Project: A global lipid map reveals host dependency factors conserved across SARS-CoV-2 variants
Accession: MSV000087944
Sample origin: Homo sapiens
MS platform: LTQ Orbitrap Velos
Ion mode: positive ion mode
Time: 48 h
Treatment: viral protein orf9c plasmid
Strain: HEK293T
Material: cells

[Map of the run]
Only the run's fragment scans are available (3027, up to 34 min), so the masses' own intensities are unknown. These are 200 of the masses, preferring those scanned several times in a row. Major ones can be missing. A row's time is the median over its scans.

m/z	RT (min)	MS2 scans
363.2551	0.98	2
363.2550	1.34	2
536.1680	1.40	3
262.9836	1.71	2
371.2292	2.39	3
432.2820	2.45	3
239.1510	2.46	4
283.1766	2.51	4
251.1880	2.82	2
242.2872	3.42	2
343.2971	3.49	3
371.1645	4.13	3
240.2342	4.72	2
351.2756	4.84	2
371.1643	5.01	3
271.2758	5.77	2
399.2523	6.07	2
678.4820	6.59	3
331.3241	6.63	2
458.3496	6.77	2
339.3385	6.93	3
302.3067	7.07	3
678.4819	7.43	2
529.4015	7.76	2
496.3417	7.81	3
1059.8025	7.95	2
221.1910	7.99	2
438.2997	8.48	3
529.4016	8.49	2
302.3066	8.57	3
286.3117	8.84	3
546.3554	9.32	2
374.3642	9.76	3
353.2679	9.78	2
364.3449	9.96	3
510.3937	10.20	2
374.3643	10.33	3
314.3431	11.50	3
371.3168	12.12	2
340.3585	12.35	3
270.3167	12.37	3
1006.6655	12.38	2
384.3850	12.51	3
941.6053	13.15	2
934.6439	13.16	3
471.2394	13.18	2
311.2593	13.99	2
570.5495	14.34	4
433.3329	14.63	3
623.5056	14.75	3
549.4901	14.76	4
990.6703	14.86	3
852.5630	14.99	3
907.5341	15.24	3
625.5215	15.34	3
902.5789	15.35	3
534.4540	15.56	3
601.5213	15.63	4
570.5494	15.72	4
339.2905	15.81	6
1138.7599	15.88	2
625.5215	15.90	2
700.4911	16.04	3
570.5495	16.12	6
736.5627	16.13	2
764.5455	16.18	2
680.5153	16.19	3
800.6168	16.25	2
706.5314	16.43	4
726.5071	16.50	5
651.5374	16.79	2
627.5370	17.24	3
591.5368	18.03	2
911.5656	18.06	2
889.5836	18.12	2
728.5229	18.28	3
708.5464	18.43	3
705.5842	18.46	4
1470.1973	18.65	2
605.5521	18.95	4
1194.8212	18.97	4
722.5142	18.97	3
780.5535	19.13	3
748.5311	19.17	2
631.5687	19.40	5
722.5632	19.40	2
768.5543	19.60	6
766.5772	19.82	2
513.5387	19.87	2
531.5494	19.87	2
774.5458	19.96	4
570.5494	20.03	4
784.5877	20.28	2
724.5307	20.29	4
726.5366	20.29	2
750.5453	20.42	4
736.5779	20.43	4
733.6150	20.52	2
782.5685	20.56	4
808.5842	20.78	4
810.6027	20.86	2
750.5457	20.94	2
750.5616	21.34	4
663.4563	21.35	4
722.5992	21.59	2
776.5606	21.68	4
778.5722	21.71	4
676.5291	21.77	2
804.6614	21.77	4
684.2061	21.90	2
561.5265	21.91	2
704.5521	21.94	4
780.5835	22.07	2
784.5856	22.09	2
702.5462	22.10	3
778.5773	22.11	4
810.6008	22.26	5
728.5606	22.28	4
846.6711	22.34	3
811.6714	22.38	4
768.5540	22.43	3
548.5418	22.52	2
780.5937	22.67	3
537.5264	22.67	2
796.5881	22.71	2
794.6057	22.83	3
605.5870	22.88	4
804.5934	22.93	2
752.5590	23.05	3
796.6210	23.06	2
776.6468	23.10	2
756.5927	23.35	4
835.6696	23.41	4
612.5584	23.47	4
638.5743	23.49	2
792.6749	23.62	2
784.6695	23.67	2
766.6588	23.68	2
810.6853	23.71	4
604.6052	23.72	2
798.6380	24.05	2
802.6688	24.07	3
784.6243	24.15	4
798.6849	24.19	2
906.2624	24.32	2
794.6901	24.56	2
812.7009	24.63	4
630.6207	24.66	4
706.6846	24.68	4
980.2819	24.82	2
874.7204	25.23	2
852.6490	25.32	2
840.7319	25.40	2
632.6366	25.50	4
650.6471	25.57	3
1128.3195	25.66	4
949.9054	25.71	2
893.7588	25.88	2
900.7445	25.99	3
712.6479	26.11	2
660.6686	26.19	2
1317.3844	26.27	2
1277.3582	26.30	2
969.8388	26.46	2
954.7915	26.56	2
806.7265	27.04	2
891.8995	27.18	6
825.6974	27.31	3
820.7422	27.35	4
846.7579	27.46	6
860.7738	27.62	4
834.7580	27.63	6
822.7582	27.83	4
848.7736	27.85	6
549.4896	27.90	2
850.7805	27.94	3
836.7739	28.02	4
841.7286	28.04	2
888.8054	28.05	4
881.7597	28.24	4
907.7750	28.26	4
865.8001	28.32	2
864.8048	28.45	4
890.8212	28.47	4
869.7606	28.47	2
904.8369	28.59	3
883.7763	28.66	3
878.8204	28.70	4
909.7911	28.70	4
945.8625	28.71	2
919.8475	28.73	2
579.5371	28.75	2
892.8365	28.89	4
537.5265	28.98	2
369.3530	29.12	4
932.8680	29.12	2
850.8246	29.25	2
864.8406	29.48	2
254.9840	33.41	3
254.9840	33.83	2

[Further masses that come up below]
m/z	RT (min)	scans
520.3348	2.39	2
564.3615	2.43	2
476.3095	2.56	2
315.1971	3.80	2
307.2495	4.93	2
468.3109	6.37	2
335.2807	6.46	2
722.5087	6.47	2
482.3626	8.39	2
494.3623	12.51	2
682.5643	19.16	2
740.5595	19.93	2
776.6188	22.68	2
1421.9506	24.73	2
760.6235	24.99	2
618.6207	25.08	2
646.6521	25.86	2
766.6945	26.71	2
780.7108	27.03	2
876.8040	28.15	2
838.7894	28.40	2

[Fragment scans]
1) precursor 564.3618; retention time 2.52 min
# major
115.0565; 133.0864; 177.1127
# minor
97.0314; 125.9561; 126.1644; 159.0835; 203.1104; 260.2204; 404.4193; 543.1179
Likely dodecaethylene glycol, OCCOCCOCCOCCOCCOCCOCCOCCOCCOCCOCCOCCO (C24H50O13, [M+NH4]+). Class: Organooxygen compounds.
Structure candidates for C24H50O13 [M+NH4]+, most likely first: dodecaethylene glycol, OCCOCCOCCOCCOCCOCCOCCOCCOCCOCCOCCOCCO 0.74 | other 0.26
Peak formulas, by exact mass: 177.1127 C8H17O4+ | 133.0864 C6H13O3+

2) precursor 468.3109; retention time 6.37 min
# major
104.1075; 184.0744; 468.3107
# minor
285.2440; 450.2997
LPC 14:0, C22H46NO7P, [M+H]+; lysophosphatidylcholine by its class-specific fragments. Branching and the place of the chain on the backbone are not determined.
Peak formulas, by exact mass: 468.3107 precursor | 450.2997 C22H45NO6P+ (H2O lost) | 184.0744 C5H15NO4P+ | 104.1075 C5H14NO+

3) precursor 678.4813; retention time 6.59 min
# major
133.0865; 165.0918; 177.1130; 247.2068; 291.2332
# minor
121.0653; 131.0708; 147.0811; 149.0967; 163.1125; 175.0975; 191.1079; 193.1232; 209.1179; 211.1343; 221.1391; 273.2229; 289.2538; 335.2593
[M+NH4]+ of C35H64O11; a weak lead is CCCCCCCCCc1ccc(OCCOCCOCCOCCOCCOCCOCCOCCOCCOCCO)cc1 or something close to it. Class: Phenol ethers.
Structure candidates for C35H64O11 [M+NH4]+, most likely first: CCCCCCCCCc1ccc(OCCOCCOCCOCCOCCOCCOCCOCCOCCOCCO)cc1 0.34 | CC(C)CC(C)CC(C)c1ccc(OCCOCCOCCOCCOCCOCCOCCOCCOCCOCCO)cc1 0.06 | CCC(C)CCC(CC)c1ccc(OCCOCCOCCOCCOCCOCCOCCOCCOCCOCCO)cc1 0.06 | CCCCCCC(C)(C)c1ccc(OCCOCCOCCOCCOCCOCCOCCOCCOCCOCCO)cc1 0.04 | CC(C)CCCCCCc1ccc(OCCOCCOCCOCCOCCOCCOCCOCCOCCOCCO)cc1 0.03 | other 0.47
Peak formulas, by exact mass: 335.2593 C21H35O3+ | 291.2332 C19H31O2+ | 273.2229 C19H29O+ | 247.2068 C17H27O+ | 209.1179 C12H17O3+ | 191.1079 C12H15O2+ | 177.1130 C8H17O4+ | 175.0975 C8H15O4+ | 165.0918 C10H13O2+ | 163.1125 C11H15O+ | 149.0967 C10H13O+ | 147.0811 C10H11O+ | 133.0865 C6H13O3+ | 131.0708 C6H11O3+ | 121.0653 C8H9O+

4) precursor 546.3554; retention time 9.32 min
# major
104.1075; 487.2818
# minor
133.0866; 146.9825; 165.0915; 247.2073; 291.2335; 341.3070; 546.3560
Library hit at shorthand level: LPC 18:0 | C26H54NO7P | [M+Na]+. (lysophosphatidylcholine).
Peak formulas, by exact mass: 546.3560 precursor | 487.2818 C23H45NaO7P+ (C3H9N lost) | 341.3070 C21H41O3+ | 146.9825 C2H5NaO4P+ | 104.1075 C5H14NO+

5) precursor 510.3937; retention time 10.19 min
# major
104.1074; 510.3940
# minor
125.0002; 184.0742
Probably LPC O-18:0, C26H56NO6P, as [M+H]+.
Peak formulas, by exact mass: 510.3940 precursor | 184.0742 C5H15NO4P+ | 104.1074 C5H14NO+

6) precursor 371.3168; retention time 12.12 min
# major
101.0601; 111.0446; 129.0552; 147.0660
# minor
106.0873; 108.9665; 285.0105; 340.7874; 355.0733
Likely Di(2-ethylhexyl) adipate, CCCCC(CC)COC(=O)CCCCC(=O)OCC(CC)CCCC (C22H42O4, [M+H]+). Class: Fatty Acyls.
Structure candidates for C22H42O4 [M+H]+, most likely first: Di(2-ethylhexyl) adipate, CCCCC(CC)COC(=O)CCCCC(=O)OCC(CC)CCCC 0.76 | Dioctyl adipate, CCCCCCCCOC(=O)CCCCC(=O)OCCCCCCCC 0.07 | other 0.17
Peak formulas, by exact mass: 147.0660 C6H11O4+ | 129.0552 C6H9O3+ | 111.0446 C6H7O2+ | 101.0601 C5H9O2+

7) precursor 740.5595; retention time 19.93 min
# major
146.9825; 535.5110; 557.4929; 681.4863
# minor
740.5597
A weak lead: PC O-32:1, C40H80NO7P, [M+Na]+.
Peak formulas, by exact mass: 740.5597 precursor | 681.4863 C37H71NaO7P+ (C3H9N lost) | 557.4929 C35H66NaO3+ | 535.5110 C35H67O3+ | 146.9825 C2H5NaO4P+

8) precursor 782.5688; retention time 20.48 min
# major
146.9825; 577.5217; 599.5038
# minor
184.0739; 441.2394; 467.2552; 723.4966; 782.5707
[M+Na]+ of PC 34:1, C42H82NO8P.
Peak formulas, by exact mass: 782.5707 precursor | 723.4966 C39H73NaO8P+ (C3H9N lost) | 577.5217 C37H69O4+ | 146.9825 C2H5NaO4P+

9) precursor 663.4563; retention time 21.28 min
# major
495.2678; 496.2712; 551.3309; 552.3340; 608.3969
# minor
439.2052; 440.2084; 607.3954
Likely Tris(2,4-di-tert-butylphenyl)phosphate, CC(C)(C)c1ccc(OP(=O)(Oc2ccc(C(C)(C)C)cc2C(C)(C)C)Oc2ccc(C(C)(C)C)cc2C(C)(C)C)c(C(C)(C)C)c1 (C42H63O4P, [M+H]+).

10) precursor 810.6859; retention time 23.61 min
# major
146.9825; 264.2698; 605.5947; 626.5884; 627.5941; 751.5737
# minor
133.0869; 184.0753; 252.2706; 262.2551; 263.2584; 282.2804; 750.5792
The fragments point to hexosylceramide: HexCer 18:1;O2/24:1, C48H91NO8, [M+H]+.
Peak formulas, by exact mass: 627.5941 C39H79O5+ | 282.2804 C18H36NO+ | 264.2698 C18H34N+ | 252.2706 C17H34N+

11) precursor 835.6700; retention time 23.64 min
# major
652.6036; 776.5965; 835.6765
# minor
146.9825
[M+Na]+ of SM 42:2;O2, C47H93N2O6P.
Peak formulas, by exact mass: 835.6765 precursor | 776.5965 C44H84NNaO6P+ (C3H9N lost) | 146.9825 C2H5NaO4P+

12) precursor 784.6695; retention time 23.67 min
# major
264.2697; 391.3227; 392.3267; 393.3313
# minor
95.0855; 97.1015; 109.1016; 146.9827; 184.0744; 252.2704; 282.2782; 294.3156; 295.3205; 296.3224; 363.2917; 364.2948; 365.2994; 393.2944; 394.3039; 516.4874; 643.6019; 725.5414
[M+H]+ of HexCer 18:1;O2/22:0, C46H89NO8 (rule-based lipid annotation).
Peak formulas, by exact mass: 391.3227 C25H43O3+ | 363.2917 C23H39O3+ | 264.2697 C18H34N+ | 252.2704 C17H34N+ | 109.1016 C8H13+ | 97.1015 C7H13+ | 95.0855 C7H11+

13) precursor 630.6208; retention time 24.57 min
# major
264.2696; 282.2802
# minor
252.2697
The fragments point to ceramide: Cer 18:1;O2/24:1, C42H81NO3, [M+H-H2O]+.
Peak formulas, by exact mass: 282.2802 C18H36NO+ | 264.2696 C18H34N+ | 252.2697 C17H34N+

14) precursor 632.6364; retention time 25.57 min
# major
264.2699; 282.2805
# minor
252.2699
Fragments are those of a ceramide. Mass fits Cer 18:1;O2/24:0, C42H83NO3, as [M+H-H2O]+.
Peak formulas, by exact mass: 282.2805 C18H36NO+ | 264.2699 C18H34N+ | 252.2699 C17H34N+

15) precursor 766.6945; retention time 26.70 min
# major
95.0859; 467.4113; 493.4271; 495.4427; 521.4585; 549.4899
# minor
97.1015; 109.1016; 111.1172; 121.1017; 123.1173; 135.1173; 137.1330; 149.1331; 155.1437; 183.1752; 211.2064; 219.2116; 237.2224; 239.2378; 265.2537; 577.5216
[M+NH4]+ of TG 44:1, C47H88O6 (rule-based lipid annotation). Sum composition; the individual chains are not resolved.
Peak formulas, by exact mass: 577.5216 C37H69O4+ | 549.4899 C35H65O4+ | 521.4585 C33H61O4+ | 495.4427 C31H59O4+ | 493.4271 C31H57O4+ | 467.4113 C29H55O4+ | 265.2537 C18H33O+ | 239.2378 C16H31O+ | 237.2224 C16H29O+ | 219.2116 C16H27+ | 211.2064 C14H27O+ | 183.1752 C12H23O+ | 137.1330 C10H17+ | 135.1173 C10H15+ | 123.1173 C9H15+ | 121.1017 C9H13+ | 111.1172 C8H15+ | 109.1016 C8H13+ | 97.1015 C7H13+ | 95.0859 C7H11+

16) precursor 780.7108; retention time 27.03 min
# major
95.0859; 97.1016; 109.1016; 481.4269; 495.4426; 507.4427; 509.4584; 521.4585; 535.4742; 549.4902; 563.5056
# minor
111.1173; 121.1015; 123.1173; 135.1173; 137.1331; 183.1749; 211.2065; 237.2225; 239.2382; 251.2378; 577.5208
Lipid: TG 45:1 (C48H90O6, [M+NH4]+).
Peak formulas, by exact mass: 577.5208 C37H69O4+ | 563.5056 C36H67O4+ | 549.4902 C35H65O4+ | 535.4742 C34H63O4+ | 521.4585 C33H61O4+ | 509.4584 C32H61O4+ | 507.4427 C32H59O4+ | 495.4426 C31H59O4+ | 481.4269 C30H57O4+ | 251.2378 C17H31O+ | 239.2382 C16H31O+ | 237.2225 C16H29O+ | 211.2065 C14H27O+ | 183.1749 C12H23O+ | 137.1331 C10H17+ | 135.1173 C10H15+ | 123.1173 C9H15+ | 121.1015 C9H13+ | 111.1173 C8H15+ | 109.1016 C8H13+ | 97.1016 C7H13+ | 95.0859 C7H11+

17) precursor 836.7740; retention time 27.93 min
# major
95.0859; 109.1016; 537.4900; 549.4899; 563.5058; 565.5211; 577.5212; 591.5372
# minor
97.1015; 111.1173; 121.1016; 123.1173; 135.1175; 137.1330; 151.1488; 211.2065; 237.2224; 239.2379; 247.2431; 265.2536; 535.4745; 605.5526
Level 3: TG 49:1 | C52H98O6 | [M+NH4]+.
Peak formulas, by exact mass: 605.5526 C39H73O4+ | 591.5372 C38H71O4+ | 577.5212 C37H69O4+ | 565.5211 C36H69O4+ | 563.5058 C36H67O4+ | 549.4899 C35H65O4+ | 537.4900 C34H65O4+ | 535.4745 C34H63O4+ | 265.2536 C18H33O+ | 247.2431 C18H31+ | 239.2379 C16H31O+ | 237.2224 C16H29O+ | 211.2065 C14H27O+ | 151.1488 C11H19+ | 137.1330 C10H17+ | 135.1175 C10H15+ | 123.1173 C9H15+ | 121.1016 C9H13+ | 111.1173 C8H15+ | 109.1016 C8H13+ | 97.1015 C7H13+ | 95.0859 C7H11+

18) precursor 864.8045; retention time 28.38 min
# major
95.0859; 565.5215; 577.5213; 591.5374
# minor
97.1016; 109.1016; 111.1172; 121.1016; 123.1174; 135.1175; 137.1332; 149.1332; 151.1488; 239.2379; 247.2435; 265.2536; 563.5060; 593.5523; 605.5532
triacylglycerol; TG 51:1; C54H102O6; [M+NH4]+.
Peak formulas, by exact mass: 605.5532 C39H73O4+ | 593.5523 C38H73O4+ | 591.5374 C38H71O4+ | 577.5213 C37H69O4+ | 565.5215 C36H69O4+ | 563.5060 C36H67O4+ | 265.2536 C18H33O+ | 247.2435 C18H31+ | 239.2379 C16H31O+ | 137.1332 C10H17+ | 135.1175 C10H15+ | 123.1174 C9H15+ | 121.1016 C9H13+ | 111.1172 C8H15+ | 109.1016 C8H13+ | 97.1016 C7H13+ | 95.0859 C7H11+

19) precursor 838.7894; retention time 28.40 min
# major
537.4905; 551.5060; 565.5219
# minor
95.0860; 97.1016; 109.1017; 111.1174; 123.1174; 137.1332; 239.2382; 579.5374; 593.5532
[M+NH4]+ of TG 49:0, C52H100O6 (rule-based lipid annotation). Only the total of carbons and double bonds is known.
Peak formulas, by exact mass: 593.5532 C38H73O4+ | 579.5374 C37H71O4+ | 565.5219 C36H69O4+ | 551.5060 C35H67O4+ | 537.4905 C34H65O4+ | 239.2382 C16H31O+ | 137.1332 C10H17+ | 123.1174 C9H15+ | 109.1017 C8H13+ | 97.1016 C7H13+ | 95.0860 C7H11+

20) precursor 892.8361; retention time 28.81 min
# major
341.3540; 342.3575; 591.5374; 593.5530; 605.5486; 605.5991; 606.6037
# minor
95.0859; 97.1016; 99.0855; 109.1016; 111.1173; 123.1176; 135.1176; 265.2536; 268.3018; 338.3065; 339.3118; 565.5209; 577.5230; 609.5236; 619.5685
[M+NH4]+ of TG 53:1, C56H106O6 (rule-based lipid annotation).
Peak formulas, by exact mass: 619.5685 C40H75O4+ | 593.5530 C38H73O4+ | 591.5374 C38H71O4+ | 577.5230 C37H69O4+ | 565.5209 C36H69O4+ | 338.3065 C21H40NO2+ | 268.3018 C18H38N+ | 265.2536 C18H33O+ | 123.1176 C9H15+ | 111.1173 C8H15+ | 109.1016 C8H13+ | 97.1016 C7H13+ | 95.0859 C7H11+

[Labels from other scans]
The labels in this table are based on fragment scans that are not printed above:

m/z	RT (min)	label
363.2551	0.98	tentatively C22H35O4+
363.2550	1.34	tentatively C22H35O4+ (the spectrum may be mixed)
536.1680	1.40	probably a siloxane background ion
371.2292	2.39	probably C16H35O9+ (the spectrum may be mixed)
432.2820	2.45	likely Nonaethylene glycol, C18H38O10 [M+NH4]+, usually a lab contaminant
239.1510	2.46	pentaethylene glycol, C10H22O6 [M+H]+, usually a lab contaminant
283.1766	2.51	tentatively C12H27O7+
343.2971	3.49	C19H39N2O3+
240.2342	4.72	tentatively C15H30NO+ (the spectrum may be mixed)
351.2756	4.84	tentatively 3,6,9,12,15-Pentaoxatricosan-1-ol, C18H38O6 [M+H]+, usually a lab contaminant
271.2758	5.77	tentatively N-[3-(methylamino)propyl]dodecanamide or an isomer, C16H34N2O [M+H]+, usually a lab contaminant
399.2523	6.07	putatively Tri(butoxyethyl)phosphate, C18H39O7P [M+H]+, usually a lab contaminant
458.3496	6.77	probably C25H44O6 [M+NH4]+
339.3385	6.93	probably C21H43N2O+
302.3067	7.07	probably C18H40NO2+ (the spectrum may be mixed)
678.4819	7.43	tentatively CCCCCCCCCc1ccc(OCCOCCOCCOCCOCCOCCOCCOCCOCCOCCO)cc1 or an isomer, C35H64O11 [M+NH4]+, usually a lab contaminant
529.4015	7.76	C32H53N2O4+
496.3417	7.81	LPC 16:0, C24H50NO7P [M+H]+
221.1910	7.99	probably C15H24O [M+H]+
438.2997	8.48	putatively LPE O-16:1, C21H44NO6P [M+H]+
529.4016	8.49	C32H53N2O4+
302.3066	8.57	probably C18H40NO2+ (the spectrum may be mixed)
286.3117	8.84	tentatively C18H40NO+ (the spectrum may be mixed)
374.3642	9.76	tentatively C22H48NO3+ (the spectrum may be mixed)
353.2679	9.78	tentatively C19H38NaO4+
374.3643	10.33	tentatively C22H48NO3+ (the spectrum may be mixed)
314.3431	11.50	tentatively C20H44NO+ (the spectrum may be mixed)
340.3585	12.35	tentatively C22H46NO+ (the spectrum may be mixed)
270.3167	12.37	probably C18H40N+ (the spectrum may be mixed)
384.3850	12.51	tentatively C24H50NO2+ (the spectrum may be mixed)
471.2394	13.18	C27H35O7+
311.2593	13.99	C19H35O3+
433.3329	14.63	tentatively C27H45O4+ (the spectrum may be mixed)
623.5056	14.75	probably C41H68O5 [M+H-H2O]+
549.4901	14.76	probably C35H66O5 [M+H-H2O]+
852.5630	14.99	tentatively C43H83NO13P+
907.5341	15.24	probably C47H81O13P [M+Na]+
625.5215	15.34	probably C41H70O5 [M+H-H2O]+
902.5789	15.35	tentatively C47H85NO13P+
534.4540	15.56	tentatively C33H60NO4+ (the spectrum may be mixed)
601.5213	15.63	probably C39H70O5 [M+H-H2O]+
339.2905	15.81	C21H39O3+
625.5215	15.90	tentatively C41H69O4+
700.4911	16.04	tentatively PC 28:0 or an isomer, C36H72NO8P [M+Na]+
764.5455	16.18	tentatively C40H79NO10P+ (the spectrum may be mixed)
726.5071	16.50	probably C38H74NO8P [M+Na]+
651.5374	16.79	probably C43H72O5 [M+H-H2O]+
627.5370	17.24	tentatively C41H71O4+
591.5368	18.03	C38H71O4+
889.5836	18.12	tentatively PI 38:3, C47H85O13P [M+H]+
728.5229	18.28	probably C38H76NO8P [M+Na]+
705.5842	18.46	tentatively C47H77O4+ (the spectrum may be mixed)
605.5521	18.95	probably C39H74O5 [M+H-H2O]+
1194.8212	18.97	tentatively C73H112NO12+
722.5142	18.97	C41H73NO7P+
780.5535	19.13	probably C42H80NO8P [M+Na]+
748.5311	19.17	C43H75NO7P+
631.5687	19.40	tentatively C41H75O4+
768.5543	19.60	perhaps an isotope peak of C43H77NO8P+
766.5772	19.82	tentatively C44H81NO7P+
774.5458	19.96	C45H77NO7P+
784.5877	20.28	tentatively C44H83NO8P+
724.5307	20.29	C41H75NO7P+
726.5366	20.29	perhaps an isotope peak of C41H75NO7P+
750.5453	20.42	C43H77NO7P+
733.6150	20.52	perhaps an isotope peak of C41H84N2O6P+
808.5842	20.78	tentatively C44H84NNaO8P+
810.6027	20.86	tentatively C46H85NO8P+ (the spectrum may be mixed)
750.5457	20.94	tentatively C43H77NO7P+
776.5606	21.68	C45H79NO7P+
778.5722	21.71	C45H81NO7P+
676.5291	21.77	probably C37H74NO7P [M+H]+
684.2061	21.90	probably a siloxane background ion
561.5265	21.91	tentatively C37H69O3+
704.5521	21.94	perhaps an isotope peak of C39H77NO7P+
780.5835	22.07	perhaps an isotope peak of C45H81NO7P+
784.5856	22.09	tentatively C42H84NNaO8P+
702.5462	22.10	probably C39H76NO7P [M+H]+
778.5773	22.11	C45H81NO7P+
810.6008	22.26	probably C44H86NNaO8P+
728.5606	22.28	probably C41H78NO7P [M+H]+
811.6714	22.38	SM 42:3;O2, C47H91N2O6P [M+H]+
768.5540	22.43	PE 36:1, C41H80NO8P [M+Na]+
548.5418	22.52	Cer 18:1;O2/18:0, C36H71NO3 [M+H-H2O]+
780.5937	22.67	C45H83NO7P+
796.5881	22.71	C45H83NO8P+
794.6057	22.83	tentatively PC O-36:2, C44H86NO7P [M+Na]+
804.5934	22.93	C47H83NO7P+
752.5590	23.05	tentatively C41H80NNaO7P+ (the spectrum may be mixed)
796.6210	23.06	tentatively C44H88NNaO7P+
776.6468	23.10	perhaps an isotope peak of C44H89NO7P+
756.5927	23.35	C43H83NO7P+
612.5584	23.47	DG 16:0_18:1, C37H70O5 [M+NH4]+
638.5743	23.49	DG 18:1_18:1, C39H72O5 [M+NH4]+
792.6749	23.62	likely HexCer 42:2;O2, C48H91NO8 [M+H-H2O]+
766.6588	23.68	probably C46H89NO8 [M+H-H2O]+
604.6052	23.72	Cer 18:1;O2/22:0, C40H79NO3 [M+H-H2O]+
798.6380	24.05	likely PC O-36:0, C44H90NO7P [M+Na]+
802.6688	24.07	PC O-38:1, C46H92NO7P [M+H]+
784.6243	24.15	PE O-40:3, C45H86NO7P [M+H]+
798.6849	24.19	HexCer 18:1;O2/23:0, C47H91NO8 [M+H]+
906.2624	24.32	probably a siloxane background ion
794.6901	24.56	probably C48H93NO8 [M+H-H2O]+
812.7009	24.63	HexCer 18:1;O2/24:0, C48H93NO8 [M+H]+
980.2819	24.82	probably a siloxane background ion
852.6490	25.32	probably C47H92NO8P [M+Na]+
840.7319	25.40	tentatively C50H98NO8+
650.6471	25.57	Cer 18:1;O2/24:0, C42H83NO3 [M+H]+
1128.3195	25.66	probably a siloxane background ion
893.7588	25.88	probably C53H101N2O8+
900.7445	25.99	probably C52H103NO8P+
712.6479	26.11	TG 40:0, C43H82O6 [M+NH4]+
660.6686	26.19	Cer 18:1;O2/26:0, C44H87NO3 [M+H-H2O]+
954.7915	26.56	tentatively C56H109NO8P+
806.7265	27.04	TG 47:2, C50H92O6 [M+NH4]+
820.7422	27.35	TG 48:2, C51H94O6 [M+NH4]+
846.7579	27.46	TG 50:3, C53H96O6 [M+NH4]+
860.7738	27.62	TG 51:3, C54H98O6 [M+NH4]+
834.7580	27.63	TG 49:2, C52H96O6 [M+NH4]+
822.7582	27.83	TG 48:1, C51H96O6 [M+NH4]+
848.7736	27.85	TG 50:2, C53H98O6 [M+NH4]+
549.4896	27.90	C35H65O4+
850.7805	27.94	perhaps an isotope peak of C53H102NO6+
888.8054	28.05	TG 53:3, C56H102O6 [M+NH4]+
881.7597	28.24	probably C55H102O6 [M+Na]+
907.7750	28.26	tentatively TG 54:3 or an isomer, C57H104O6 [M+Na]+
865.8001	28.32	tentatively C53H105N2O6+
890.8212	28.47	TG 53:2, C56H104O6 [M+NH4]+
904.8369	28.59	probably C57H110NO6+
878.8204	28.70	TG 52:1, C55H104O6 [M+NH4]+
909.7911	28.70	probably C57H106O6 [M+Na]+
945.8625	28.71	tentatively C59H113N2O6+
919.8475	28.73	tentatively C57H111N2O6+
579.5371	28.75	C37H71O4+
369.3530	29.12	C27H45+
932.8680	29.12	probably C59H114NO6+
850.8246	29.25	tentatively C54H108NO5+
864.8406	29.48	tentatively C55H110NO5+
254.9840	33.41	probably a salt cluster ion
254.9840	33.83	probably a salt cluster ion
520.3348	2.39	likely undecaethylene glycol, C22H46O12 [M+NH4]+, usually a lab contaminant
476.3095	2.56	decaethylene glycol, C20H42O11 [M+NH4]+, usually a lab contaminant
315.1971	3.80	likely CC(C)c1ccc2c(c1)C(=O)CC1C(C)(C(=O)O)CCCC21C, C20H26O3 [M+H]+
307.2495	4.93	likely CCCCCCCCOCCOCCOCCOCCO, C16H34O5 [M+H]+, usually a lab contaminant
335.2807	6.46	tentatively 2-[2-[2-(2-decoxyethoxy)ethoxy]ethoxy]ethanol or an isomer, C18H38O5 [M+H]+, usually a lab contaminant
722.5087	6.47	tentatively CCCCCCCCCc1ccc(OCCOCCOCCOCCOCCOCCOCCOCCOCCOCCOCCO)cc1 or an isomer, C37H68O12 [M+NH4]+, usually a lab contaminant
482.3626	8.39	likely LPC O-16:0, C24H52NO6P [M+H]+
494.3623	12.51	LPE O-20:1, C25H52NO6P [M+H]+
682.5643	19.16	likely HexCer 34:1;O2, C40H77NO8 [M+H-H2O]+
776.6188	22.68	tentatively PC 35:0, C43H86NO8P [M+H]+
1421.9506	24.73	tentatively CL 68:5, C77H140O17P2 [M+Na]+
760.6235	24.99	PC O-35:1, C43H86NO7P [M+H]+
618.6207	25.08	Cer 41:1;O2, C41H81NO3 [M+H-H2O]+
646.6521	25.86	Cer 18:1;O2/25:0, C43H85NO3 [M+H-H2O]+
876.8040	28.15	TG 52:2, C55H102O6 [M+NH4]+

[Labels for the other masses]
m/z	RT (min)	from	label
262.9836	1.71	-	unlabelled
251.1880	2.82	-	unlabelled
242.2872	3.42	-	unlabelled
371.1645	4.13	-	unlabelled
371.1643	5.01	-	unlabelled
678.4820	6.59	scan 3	tentatively CCCCCCCCCc1ccc(OCCOCCOCCOCCOCCOCCOCCOCCOCCOCCO)cc1 or an isomer, C35H64O11 [M+NH4]+, usually a lab contaminant
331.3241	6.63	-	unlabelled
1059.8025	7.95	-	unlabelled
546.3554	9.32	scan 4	putatively LPC 18:0, C26H54NO7P [M+Na]+
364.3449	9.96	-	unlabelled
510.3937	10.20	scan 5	likely LPC O-18:0, C26H56NO6P [M+H]+
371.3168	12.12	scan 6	likely Di(2-ethylhexyl) adipate, C22H42O4 [M+H]+, usually a lab contaminant
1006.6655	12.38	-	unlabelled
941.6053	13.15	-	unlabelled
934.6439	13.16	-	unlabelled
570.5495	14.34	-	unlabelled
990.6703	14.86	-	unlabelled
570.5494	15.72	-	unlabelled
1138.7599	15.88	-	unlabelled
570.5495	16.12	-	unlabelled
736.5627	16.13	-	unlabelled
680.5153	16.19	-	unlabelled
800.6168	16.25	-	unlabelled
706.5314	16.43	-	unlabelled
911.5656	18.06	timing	probably [M+Na]+ of the molecule that gives 889.5836 (tentatively PI 38:3)
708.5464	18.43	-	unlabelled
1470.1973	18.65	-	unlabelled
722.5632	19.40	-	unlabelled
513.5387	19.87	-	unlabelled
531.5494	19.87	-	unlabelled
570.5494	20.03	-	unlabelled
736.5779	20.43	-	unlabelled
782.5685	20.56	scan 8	PC 34:1, C42H82NO8P [M+Na]+
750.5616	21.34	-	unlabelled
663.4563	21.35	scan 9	likely Tris(2,4-di-tert-butylphenyl)phosphate, C42H63O4P [M+H]+, usually a lab contaminant
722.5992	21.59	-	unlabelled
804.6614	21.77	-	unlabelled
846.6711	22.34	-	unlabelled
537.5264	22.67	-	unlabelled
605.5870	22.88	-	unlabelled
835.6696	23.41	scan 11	SM 42:2;O2, C47H93N2O6P [M+Na]+
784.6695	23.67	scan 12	HexCer 18:1;O2/22:0, C46H89NO8 [M+H]+
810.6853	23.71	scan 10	HexCer 18:1;O2/24:1, C48H91NO8 [M+H]+
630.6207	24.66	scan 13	Cer 18:1;O2/24:1, C42H81NO3 [M+H-H2O]+
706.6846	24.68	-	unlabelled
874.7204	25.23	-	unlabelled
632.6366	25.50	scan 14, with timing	probably [M+H-H2O]+ of the molecule that gives 650.6471 (Cer 18:1;O2/24:0)
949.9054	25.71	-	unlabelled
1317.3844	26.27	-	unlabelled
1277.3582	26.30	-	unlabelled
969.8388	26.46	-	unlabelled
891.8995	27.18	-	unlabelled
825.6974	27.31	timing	probably [M+Na]+ of the molecule that gives 820.7422 (TG 48:2)
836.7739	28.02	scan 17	TG 49:1, C52H98O6 [M+NH4]+
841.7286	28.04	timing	probably [M+Na]+ of the molecule that gives 836.7739 (TG 49:1)
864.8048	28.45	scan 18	TG 51:1, C54H102O6 [M+NH4]+
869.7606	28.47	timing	probably [M+Na]+ of the molecule that gives 864.8048 (TG 51:1)
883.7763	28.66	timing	probably [M+Na]+ of the molecule that gives 878.8204 (TG 52:1)
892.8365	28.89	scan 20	TG 53:1, C56H106O6 [M+NH4]+
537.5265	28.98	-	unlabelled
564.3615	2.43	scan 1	likely dodecaethylene glycol, C24H50O13 [M+NH4]+, usually a lab contaminant
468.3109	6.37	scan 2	LPC 14:0, C22H46NO7P [M+H]+
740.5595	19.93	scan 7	tentatively PC O-32:1, C40H80NO7P [M+Na]+
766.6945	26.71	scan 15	TG 44:1, C47H88O6 [M+NH4]+
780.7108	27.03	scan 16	TG 45:1, C48H90O6 [M+NH4]+
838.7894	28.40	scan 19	TG 49:0, C52H100O6 [M+NH4]+

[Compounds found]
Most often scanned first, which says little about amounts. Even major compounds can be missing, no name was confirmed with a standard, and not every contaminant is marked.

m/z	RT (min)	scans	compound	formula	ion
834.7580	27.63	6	TG 49:2	C52H96O6	[M+NH4]+
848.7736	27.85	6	TG 50:2	C53H98O6	[M+NH4]+
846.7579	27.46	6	TG 50:3	C53H96O6	[M+NH4]+
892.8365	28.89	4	TG 53:1	C56H106O6	[M+NH4]+
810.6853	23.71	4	HexCer 18:1;O2/24:1	C48H91NO8	[M+H]+
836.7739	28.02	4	TG 49:1	C52H98O6	[M+NH4]+
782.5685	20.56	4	PC 34:1	C42H82NO8P	[M+Na]+
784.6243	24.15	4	PE O-40:3	C45H86NO7P	[M+H]+
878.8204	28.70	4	TG 52:1	C55H104O6	[M+NH4]+
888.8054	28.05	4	TG 53:3	C56H102O6	[M+NH4]+
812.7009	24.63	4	HexCer 18:1;O2/24:0	C48H93NO8	[M+H]+
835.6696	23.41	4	SM 42:2;O2	C47H93N2O6P	[M+Na]+
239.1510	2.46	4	pentaethylene glycol, usually a lab contaminant	C10H22O6	[M+H]+
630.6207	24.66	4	Cer 18:1;O2/24:1	C42H81NO3	[M+H-H2O]+
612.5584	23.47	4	DG 16:0_18:1	C37H70O5	[M+NH4]+
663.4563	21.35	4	likely Tris(2,4-di-tert-butylphenyl)phosphate, usually a lab contaminant	C42H63O4P	[M+H]+
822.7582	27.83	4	TG 48:1	C51H96O6	[M+NH4]+
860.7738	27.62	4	TG 51:3	C54H98O6	[M+NH4]+
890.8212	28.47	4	TG 53:2	C56H104O6	[M+NH4]+
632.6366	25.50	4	Cer 18:1;O2/24:0	C42H83NO3	probably [M+H-H2O]+
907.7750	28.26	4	tentatively TG 54:3 or an isomer	C57H104O6	[M+Na]+
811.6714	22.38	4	SM 42:3;O2	C47H91N2O6P	[M+H]+
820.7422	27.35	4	TG 48:2	C51H94O6	[M+NH4]+
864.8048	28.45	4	TG 51:1	C54H102O6	[M+NH4]+
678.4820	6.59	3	tentatively CCCCCCCCCc1ccc(OCCOCCOCCOCCOCCOCCOCCOCCOCCOCCO)cc1 or an isomer, usually a lab contaminant	C35H64O11	[M+NH4]+
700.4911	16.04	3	tentatively PC 28:0 or an isomer	C36H72NO8P	[M+Na]+
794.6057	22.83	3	tentatively PC O-36:2	C44H86NO7P	[M+Na]+
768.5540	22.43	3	PE 36:1	C41H80NO8P	[M+Na]+
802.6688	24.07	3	PC O-38:1	C46H92NO7P	[M+H]+
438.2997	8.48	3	putatively LPE O-16:1	C21H44NO6P	[M+H]+
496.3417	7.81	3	LPC 16:0	C24H50NO7P	[M+H]+
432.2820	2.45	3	likely Nonaethylene glycol, usually a lab contaminant	C18H38O10	[M+NH4]+
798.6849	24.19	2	HexCer 18:1;O2/23:0	C47H91NO8	[M+H]+
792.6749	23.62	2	likely HexCer 42:2;O2	C48H91NO8	[M+H-H2O]+
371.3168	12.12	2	likely Di(2-ethylhexyl) adipate, usually a lab contaminant	C22H42O4	[M+H]+
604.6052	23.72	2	Cer 18:1;O2/22:0	C40H79NO3	[M+H-H2O]+
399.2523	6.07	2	putatively Tri(butoxyethyl)phosphate, usually a lab contaminant	C18H39O7P	[M+H]+
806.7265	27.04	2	TG 47:2	C50H92O6	[M+NH4]+
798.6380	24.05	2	likely PC O-36:0	C44H90NO7P	[M+Na]+
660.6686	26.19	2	Cer 18:1;O2/26:0	C44H87NO3	[M+H-H2O]+
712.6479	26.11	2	TG 40:0	C43H82O6	[M+NH4]+
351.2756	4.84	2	tentatively 3,6,9,12,15-Pentaoxatricosan-1-ol, usually a lab contaminant	C18H38O6	[M+H]+
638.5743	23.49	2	DG 18:1_18:1	C39H72O5	[M+NH4]+
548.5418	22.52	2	Cer 18:1;O2/18:0	C36H71NO3	[M+H-H2O]+
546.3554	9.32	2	putatively LPC 18:0	C26H54NO7P	[M+Na]+
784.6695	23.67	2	HexCer 18:1;O2/22:0	C46H89NO8	[M+H]+
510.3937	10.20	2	likely LPC O-18:0	C26H56NO6P	[M+H]+
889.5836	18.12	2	tentatively PI 38:3	C47H85O13P	[M+H]+
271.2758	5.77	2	tentatively N-[3-(methylamino)propyl]dodecanamide or an isomer, usually a lab contaminant	C16H34N2O	[M+H]+
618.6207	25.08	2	Cer 41:1;O2	C41H81NO3	[M+H-H2O]+
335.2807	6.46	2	tentatively 2-[2-[2-(2-decoxyethoxy)ethoxy]ethoxy]ethanol or an isomer, usually a lab contaminant	C18H38O5	[M+H]+
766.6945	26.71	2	TG 44:1	C47H88O6	[M+NH4]+
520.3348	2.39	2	likely undecaethylene glycol, usually a lab contaminant	C22H46O12	[M+NH4]+
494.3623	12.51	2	LPE O-20:1	C25H52NO6P	[M+H]+
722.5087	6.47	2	tentatively CCCCCCCCCc1ccc(OCCOCCOCCOCCOCCOCCOCCOCCOCCOCCOCCO)cc1 or an isomer, usually a lab contaminant	C37H68O12	[M+NH4]+
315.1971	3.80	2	likely CC(C)c1ccc2c(c1)C(=O)CC1C(C)(C(=O)O)CCCC21C	C20H26O3	[M+H]+
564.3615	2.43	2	likely dodecaethylene glycol, usually a lab contaminant	C24H50O13	[M+NH4]+
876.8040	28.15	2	TG 52:2	C55H102O6	[M+NH4]+
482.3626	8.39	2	likely LPC O-16:0	C24H52NO6P	[M+H]+
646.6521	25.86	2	Cer 18:1;O2/25:0	C43H85NO3	[M+H-H2O]+
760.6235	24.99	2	PC O-35:1	C43H86NO7P	[M+H]+
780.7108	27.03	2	TG 45:1	C48H90O6	[M+NH4]+
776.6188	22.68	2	tentatively PC 35:0	C43H86NO8P	[M+H]+
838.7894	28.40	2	TG 49:0	C52H100O6	[M+NH4]+
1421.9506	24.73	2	tentatively CL 68:5	C77H140O17P2	[M+Na]+
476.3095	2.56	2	decaethylene glycol, usually a lab contaminant	C20H42O11	[M+NH4]+
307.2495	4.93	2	likely CCCCCCCCOCCOCCOCCOCCO, usually a lab contaminant	C16H34O5	[M+H]+
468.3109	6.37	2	LPC 14:0	C22H46NO7P	[M+H]+
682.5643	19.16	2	likely HexCer 34:1;O2	C40H77NO8	[M+H-H2O]+
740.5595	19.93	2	tentatively PC O-32:1	C40H80NO7P	[M+Na]+